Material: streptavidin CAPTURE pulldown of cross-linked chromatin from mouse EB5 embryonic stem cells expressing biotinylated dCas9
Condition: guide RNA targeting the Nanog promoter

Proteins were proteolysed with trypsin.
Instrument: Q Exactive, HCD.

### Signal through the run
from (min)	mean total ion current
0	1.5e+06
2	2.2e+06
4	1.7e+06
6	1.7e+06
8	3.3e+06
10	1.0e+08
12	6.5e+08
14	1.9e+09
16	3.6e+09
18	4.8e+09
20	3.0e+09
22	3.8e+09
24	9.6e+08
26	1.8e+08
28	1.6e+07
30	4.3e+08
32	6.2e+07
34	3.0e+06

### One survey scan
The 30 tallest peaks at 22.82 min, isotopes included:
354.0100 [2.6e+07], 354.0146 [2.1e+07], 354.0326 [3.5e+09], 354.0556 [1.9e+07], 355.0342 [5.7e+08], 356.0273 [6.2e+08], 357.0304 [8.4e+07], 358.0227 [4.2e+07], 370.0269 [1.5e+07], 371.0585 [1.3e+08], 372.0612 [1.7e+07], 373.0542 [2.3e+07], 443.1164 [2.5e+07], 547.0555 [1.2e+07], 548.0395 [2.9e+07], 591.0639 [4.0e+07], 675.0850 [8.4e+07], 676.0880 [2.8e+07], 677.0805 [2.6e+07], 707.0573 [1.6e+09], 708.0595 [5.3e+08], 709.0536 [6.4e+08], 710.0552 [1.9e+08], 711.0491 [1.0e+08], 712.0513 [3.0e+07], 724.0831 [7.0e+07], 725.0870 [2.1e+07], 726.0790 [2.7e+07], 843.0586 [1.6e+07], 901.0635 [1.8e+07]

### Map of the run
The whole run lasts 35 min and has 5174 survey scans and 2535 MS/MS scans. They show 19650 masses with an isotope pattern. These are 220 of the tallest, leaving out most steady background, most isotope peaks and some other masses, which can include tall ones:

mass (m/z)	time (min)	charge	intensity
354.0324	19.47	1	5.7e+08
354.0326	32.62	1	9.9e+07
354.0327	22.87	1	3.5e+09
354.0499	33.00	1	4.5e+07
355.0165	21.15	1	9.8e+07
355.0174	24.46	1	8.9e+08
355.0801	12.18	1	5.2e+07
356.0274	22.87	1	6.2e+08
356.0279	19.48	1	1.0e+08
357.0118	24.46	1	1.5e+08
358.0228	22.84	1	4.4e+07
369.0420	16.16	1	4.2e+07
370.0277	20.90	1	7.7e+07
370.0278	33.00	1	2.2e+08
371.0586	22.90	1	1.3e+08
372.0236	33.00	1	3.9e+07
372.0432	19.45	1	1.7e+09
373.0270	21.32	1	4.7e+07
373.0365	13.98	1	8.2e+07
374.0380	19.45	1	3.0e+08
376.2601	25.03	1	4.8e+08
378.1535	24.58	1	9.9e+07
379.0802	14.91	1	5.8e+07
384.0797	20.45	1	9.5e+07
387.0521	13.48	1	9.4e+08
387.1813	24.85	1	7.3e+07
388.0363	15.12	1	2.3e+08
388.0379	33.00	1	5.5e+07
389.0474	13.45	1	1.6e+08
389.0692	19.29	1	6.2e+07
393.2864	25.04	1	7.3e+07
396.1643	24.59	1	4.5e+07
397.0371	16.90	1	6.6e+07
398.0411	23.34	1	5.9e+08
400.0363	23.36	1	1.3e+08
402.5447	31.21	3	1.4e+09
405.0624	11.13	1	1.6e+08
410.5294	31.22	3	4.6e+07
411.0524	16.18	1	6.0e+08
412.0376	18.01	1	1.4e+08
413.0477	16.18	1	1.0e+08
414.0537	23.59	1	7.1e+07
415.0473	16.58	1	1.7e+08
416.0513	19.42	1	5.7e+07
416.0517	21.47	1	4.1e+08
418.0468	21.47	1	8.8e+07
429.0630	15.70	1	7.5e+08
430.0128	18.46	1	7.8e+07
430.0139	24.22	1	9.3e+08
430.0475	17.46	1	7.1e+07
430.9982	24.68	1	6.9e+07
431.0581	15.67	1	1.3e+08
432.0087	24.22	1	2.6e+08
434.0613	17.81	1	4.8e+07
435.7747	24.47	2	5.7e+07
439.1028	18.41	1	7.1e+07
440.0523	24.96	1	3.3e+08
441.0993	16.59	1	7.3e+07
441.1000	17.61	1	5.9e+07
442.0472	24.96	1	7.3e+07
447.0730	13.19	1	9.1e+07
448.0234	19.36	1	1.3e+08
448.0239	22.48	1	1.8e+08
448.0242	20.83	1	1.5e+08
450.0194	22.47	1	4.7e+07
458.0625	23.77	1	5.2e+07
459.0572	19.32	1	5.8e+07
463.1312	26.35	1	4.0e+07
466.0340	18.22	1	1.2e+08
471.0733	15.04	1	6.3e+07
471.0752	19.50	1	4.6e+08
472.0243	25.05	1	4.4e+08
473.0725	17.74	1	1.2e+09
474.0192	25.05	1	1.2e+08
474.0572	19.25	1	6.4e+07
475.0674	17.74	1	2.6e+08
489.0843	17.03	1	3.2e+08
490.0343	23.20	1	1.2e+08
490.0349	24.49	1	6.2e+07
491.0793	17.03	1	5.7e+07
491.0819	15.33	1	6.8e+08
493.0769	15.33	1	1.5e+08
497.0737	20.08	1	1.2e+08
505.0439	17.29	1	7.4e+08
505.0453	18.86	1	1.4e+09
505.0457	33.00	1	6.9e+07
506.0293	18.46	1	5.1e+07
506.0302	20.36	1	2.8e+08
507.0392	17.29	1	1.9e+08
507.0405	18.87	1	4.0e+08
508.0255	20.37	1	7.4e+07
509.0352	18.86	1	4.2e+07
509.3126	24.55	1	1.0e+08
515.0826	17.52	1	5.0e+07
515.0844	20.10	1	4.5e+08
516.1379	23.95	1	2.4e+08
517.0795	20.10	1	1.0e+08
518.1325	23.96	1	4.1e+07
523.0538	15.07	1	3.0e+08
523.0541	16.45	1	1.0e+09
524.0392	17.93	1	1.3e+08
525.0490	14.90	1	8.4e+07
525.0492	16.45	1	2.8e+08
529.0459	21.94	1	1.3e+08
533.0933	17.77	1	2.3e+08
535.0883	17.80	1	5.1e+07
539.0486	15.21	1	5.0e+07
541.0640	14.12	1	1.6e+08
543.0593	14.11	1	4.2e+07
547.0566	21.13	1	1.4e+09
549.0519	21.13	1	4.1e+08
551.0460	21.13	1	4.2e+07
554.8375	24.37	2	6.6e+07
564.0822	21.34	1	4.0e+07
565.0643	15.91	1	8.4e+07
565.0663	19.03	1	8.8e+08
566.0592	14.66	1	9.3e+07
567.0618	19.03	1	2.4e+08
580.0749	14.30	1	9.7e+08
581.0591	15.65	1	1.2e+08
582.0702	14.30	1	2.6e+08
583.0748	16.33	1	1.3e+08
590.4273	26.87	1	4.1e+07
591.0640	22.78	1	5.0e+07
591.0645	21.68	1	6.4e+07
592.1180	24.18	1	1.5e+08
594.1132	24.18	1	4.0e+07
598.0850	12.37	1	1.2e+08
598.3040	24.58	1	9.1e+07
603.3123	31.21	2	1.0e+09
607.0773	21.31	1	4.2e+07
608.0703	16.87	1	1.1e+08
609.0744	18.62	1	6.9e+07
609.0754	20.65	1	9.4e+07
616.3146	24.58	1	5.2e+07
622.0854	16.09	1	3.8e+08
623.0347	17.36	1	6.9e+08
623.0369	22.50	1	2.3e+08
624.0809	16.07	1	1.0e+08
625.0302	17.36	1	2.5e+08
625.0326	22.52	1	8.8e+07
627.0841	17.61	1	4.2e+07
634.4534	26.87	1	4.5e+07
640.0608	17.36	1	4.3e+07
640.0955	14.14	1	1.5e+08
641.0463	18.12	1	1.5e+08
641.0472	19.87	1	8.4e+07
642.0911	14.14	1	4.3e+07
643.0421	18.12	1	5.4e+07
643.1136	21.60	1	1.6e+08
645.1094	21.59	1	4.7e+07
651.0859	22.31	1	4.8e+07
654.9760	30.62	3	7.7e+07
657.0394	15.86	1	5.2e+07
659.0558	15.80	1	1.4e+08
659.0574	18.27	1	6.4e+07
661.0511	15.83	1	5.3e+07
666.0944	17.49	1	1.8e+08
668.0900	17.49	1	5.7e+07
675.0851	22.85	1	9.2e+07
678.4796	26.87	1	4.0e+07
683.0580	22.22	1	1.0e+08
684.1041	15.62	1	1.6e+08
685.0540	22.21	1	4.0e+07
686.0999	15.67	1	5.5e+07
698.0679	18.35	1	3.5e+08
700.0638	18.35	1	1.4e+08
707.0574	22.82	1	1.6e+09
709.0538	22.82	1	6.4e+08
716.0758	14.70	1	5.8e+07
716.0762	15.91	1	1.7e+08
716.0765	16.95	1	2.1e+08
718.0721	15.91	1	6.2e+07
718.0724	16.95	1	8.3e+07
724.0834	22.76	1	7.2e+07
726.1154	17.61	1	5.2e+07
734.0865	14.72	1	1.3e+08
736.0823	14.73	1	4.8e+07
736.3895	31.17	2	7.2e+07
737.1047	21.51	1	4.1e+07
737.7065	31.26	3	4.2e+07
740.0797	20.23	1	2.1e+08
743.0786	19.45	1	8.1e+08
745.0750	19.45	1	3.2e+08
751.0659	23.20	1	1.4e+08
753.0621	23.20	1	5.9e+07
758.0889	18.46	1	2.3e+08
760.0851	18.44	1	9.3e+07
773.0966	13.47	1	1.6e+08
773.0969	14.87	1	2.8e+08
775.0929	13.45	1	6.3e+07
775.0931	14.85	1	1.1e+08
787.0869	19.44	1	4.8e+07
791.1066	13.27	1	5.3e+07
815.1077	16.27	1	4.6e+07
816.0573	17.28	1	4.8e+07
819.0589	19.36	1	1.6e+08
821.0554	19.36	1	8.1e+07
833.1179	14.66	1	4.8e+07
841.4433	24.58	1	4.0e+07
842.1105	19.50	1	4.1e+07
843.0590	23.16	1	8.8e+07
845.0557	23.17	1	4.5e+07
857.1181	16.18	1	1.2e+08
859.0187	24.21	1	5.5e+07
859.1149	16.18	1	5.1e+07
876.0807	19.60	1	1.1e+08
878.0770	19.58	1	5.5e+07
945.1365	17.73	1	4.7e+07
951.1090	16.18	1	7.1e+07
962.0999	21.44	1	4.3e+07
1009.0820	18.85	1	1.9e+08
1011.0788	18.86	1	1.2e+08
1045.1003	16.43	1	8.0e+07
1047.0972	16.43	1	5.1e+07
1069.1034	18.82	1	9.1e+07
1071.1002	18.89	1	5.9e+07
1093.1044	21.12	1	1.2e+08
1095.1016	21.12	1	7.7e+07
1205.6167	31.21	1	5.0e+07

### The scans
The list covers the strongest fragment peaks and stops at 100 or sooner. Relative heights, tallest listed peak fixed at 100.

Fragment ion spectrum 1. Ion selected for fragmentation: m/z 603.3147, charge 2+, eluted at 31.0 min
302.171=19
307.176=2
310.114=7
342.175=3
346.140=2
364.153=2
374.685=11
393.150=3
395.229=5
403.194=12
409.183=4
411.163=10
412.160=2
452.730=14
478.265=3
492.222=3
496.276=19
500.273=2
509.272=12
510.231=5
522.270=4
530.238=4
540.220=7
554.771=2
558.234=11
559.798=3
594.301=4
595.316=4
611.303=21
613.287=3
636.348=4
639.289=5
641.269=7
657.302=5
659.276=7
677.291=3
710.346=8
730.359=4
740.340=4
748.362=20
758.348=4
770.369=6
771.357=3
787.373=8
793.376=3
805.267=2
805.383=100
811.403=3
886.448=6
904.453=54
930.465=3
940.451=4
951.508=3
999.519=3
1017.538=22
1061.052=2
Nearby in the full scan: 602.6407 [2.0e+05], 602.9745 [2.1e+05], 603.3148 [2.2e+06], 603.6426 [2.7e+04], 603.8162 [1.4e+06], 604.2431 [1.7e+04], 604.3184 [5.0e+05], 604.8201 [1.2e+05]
Leading candidate: STLVGHDTFTK
ID confidence: 99%
Fragment assignments: 395.229: y3 | 496.276: y4 | 611.303: y5 | 748.362: y6 | 374.685: y6++ | 805.383: y7 | 403.194: y7++ | 904.453: y8 | 452.730: y8++ | 1017.538: y9 | 509.272: y9++ | 559.798: y10++ | 302.171: b3 | 595.316: b6 | 710.346: b7 | 478.265: y4-H2O | 730.359: y6-H2O | 787.373: y7-H2O | 886.448: y8-H2O | 999.519: y9-H2O | 940.451: b9-H2O | 594.301: precursor-H2O++ | 310.114: GHD internal | 346.140: DTF-H2O internal | 364.153: DTF internal | 409.183: VGHD internal | 411.163: GHDT internal

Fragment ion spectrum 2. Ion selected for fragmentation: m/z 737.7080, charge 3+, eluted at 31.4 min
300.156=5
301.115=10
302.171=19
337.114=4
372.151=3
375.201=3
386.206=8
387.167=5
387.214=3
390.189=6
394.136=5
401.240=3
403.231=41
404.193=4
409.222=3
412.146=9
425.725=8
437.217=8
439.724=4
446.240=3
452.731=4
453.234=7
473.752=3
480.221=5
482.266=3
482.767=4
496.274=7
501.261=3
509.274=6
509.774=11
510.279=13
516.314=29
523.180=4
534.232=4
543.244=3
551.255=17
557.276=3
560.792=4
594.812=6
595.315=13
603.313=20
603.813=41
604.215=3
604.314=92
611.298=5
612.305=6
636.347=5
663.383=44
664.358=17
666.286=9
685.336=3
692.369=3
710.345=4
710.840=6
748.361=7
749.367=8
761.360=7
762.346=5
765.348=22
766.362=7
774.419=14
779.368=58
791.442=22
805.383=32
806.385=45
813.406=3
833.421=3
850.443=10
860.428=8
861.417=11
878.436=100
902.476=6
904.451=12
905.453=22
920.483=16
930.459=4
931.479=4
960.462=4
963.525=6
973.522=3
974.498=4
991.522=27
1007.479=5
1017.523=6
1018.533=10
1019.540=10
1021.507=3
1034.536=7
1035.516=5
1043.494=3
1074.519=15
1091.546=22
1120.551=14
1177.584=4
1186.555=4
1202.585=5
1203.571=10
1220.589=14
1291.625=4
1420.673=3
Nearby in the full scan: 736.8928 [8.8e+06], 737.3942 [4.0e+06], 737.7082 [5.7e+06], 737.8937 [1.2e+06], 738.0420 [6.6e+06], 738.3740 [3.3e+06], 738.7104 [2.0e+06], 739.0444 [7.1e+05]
Leading candidate: LGEHNIDVLEGNEQFINAAK
ID confidence: 99%
Fragment assignments: 403.231: y4 | 516.314: y5 | 663.383: y6 | 791.442: y7 | 920.483: y8 | 1034.536: y9 | 1091.546: y10 | 1220.589: y11 | 300.156: b3 | 437.217: b4 | 551.255: b5 | 779.368: b7 | 390.189: b7++ | 878.436: b8 | 439.724: b8++ | 991.522: b9 | 560.792: b10++ | 1177.584: b11 | 1291.625: b12 | 1420.673: b13 | 710.840: b13++ | 386.206: y4-NH3 | 774.419: y7-NH3 | 902.476: y8-H2O | 1074.519: y10-NH3 | 1202.585: y11-H2O | 1203.571: y11-NH3 | 534.232: b5-NH3 | 761.360: b7-H2O | 762.346: b7-NH3 | 860.428: b8-H2O | 861.417: b8-NH3 | 974.498: b9-NH3 | 766.362: b14-NH3++ | 409.222: a4 | 850.443: a8 | 963.525: a9 | 301.115: EGN internal | 372.151: NEQ internal | 375.201: FIN internal | 446.240: FINA internal | 480.221: HNID internal

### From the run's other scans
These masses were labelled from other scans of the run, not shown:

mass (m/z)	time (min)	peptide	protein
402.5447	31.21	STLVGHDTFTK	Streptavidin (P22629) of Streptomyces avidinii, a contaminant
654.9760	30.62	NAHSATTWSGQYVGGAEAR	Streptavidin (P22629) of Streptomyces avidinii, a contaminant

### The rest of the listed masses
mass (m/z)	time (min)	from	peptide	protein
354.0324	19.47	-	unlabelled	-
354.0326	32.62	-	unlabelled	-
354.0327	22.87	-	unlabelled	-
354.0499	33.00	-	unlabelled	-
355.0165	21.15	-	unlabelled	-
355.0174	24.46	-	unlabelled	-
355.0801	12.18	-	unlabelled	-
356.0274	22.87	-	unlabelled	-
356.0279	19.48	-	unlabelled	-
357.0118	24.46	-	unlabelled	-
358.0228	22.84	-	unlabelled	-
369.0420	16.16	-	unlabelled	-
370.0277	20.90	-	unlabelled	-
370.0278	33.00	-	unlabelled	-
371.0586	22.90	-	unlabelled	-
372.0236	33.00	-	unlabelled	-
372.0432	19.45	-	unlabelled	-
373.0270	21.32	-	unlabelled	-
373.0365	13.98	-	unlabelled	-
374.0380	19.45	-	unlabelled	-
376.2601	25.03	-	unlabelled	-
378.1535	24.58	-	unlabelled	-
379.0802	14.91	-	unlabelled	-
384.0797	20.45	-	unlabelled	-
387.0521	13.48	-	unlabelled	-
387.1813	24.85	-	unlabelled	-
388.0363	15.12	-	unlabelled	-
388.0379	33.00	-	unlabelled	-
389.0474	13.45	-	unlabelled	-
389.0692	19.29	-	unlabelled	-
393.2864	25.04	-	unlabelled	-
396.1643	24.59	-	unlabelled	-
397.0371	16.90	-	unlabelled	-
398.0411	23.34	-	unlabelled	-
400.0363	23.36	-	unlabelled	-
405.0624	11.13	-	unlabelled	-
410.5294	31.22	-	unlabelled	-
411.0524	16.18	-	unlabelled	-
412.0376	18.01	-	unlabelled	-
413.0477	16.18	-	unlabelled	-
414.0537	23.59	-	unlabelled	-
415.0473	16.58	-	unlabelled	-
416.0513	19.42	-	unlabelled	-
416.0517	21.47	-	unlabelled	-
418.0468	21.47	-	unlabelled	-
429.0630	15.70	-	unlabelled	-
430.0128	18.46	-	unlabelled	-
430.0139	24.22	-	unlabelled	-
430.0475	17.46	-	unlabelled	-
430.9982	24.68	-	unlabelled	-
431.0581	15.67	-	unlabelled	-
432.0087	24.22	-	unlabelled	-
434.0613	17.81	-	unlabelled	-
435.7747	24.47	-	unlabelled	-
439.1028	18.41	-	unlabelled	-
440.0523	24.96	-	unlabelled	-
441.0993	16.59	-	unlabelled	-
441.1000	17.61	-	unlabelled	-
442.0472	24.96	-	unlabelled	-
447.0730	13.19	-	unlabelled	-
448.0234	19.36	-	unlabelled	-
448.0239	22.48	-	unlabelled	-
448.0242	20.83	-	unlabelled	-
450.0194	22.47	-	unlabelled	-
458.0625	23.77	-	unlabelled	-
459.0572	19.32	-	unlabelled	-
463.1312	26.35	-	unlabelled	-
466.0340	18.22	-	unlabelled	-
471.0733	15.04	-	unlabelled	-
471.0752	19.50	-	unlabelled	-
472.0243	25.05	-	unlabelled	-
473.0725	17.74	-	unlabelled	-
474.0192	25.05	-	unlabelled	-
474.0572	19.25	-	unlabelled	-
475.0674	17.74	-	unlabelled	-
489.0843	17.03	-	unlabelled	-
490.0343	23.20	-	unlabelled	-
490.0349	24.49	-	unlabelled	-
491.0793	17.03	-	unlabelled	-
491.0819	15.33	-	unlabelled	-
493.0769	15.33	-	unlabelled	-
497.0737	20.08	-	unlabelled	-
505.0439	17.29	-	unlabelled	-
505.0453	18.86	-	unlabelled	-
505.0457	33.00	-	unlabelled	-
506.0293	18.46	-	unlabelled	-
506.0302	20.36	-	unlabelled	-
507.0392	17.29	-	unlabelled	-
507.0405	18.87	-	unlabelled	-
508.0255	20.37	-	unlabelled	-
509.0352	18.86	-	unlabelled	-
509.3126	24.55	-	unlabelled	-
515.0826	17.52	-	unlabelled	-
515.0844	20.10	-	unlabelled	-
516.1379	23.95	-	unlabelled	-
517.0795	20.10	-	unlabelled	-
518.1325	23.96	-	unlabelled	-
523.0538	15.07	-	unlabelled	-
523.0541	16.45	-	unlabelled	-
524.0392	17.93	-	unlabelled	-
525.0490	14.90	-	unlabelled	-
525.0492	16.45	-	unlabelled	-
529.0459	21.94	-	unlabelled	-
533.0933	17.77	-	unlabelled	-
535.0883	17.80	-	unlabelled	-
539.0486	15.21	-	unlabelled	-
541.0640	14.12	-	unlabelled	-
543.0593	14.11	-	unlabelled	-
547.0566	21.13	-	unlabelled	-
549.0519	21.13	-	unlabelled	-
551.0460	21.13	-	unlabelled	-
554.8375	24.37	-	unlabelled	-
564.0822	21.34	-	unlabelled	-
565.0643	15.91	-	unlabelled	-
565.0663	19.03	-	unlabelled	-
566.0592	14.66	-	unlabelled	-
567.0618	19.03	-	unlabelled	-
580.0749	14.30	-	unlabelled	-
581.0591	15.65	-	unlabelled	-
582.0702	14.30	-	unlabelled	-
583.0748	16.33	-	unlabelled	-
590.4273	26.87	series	probably an ethoxylated polymer, in a series with steps of C2H4O	-
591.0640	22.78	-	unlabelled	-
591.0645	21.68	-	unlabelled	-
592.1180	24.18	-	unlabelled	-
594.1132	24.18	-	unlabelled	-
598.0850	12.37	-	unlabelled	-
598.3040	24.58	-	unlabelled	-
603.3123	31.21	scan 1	STLVGHDTFTK	Streptavidin (P22629) of Streptomyces avidinii, a contaminant
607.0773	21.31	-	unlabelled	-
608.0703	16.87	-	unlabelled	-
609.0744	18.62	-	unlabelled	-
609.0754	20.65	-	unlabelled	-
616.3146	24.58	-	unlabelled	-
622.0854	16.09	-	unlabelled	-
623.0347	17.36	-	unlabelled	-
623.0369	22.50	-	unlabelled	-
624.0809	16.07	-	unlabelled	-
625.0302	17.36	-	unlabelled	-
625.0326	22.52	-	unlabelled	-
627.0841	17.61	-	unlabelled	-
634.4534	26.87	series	probably an ethoxylated polymer, in a series with steps of C2H4O	-
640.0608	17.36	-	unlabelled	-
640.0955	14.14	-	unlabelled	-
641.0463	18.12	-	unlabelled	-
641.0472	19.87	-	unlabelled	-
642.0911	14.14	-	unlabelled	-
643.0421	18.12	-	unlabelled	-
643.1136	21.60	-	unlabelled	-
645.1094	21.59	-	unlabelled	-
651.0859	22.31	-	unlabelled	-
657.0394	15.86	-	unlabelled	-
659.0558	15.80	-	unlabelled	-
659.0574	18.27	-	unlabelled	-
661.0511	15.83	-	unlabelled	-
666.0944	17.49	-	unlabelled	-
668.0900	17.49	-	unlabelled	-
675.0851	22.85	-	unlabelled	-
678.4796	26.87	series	probably an ethoxylated polymer, in a series with steps of C2H4O	-
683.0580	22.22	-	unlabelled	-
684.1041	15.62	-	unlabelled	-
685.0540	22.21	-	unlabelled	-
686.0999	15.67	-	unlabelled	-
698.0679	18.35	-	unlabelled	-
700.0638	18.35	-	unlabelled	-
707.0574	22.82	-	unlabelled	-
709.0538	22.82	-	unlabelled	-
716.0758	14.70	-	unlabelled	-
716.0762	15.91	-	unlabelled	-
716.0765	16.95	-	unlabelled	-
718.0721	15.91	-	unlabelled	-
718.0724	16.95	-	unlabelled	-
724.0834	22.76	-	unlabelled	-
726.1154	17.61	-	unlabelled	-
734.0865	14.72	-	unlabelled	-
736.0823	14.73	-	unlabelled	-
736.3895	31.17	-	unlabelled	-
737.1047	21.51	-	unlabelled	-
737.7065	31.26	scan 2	LGEHNIDVLEGNEQFINAAK	Trypsin (P00761) of Sus scrofa, a contaminant
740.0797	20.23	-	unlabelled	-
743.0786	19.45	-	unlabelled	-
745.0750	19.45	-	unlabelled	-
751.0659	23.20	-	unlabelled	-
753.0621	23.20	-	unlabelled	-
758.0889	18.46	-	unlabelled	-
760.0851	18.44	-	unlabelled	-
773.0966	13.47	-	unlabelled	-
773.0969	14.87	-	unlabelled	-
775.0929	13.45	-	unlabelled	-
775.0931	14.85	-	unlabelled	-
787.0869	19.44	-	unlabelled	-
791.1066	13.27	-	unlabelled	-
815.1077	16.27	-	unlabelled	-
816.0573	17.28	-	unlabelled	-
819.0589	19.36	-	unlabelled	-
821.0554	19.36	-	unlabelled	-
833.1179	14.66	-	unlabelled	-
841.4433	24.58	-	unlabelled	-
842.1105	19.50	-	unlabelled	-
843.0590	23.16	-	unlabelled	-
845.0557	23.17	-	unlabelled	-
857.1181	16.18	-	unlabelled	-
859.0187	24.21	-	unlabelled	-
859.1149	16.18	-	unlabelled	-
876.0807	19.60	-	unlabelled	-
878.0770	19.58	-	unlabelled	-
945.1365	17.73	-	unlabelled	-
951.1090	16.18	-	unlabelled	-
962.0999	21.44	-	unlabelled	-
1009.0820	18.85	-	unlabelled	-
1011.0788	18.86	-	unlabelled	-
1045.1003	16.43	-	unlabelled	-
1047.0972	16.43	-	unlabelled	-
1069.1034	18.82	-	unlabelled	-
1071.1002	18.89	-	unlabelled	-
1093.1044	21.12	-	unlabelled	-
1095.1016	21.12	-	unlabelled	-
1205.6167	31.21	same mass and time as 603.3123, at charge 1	STLVGHDTFTK	Streptavidin (P22629) of Streptomyces avidinii, a contaminant

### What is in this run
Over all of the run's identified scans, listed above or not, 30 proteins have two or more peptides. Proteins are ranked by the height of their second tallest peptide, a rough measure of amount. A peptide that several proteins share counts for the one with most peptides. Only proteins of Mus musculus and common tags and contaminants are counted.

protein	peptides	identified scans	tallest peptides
Streptavidin (P22629, Streptomyces avidinii), a common contaminant	9	31	1.4e+09 7.7e+07 1.3e+07
Trypsin (P00761, Sus scrofa), a common contaminant	3	17	1.6e+08 4.2e+07 2.3e+07
Histone H1.2 (H1-2, P15864)	8	11	3.0e+07 2.8e+07 8.6e+06
Histone H2B type 1-C/E/G (H2bc4, Q6ZWY9) (or a close relative)	7	11	9.2e+07 1.8e+07 1.7e+07
Actin, cytoplasmic 2 (Actg1, P63260) (or a close relative)	3	5	7.8e+06 5.0e+06 1.4e+06
Histone H3.3 (H3-3a, P84244) (or a close relative)	5	7	4.3e+06 3.9e+06 3.3e+06
Histone H1.4 (H1-4, P43274)	3	5	1.4e+07 3.7e+06 1.6e+06
Nucleophosmin (Npm1, Q61937)	4	6	3.7e+06 2.4e+06 1.4e+06
Tubulin beta-5 chain (Tubb5, P99024)	2	3	2.6e+06 2.0e+06
Histone H2AX (H2ax, P27661)	3	7	2.3e+06 1.8e+06 0
Histone H1.5 (H1-5, P43276)	4	5	1.4e+07 1.8e+06 1.1e+06
Nucleolin (Ncl, P09405)	4	4	6.2e+06 1.8e+06 0
High mobility group protein HMG-I/HMG-Y (Hmga1, P17095)	2	3	2.0e+06 1.4e+06
Heat shock cognate 71 kDa protein (Hspa8, P63017)	3	4	2.2e+06 1.2e+06 5.6e+05
Large ribosomal subunit protein eL8 (Rpl7a, P12970)	2	3	2.7e+06 1.2e+06
Histone H1.1 (H1-1, P43275)	3	3	3.4e+06 1.1e+06 0
Vimentin (Vim, P20152)	2	2	4.5e+06 8.2e+05
Nucleolar and coiled-body phosphoprotein 1 (Nolc1, E9Q5C9)	2	2	6.4e+05 6.4e+05
Alpha-enolase (Eno1, P17182)	2	4	5.1e+06 5.6e+05
Propionyl-CoA carboxylase alpha chain, mitochondrial (Pcca, Q91ZA3)	3	3	1.7e+06 5.0e+05 3.9e+05
Phosphoglycerate kinase 1 (Pgk1, P09411)	2	2	1.1e+06 4.9e+05
60 kDa heat shock protein, mitochondrial (Hspd1, P63038)	2	2	6.4e+05 3.8e+05
Heat shock protein beta-1 (Hspb1, P14602)	2	2	9.6e+05 2.7e+05
Heterogeneous nuclear ribonucleoprotein A3 (Hnrnpa3, Q8BG05) (or a close relative)	2	3	1.2e+06 1.7e+05
Eukaryotic initiation factor 4A-I (Eif4a1, P60843) (or a close relative)	2	2	6.8e+05 1.5e+05
Peptidyl-prolyl cis-trans isomerase A (Ppia, P17742)	2	3	9.6e+05 1.4e+05
Ubiquitin-ribosomal protein eS31 fusion protein (Rps27a, P62983) (or a close relative)	2	3	2.2e+06 0
Lamin-B1 (Lmnb1, P14733)	2	2	1.8e+06 0
Transketolase (Tkt, P40142)	2	2	3.5e+05 0
Heterogeneous nuclear ribonucleoprotein M (Hnrnpm, Q9D0E1)	2	2	1.8e+06 0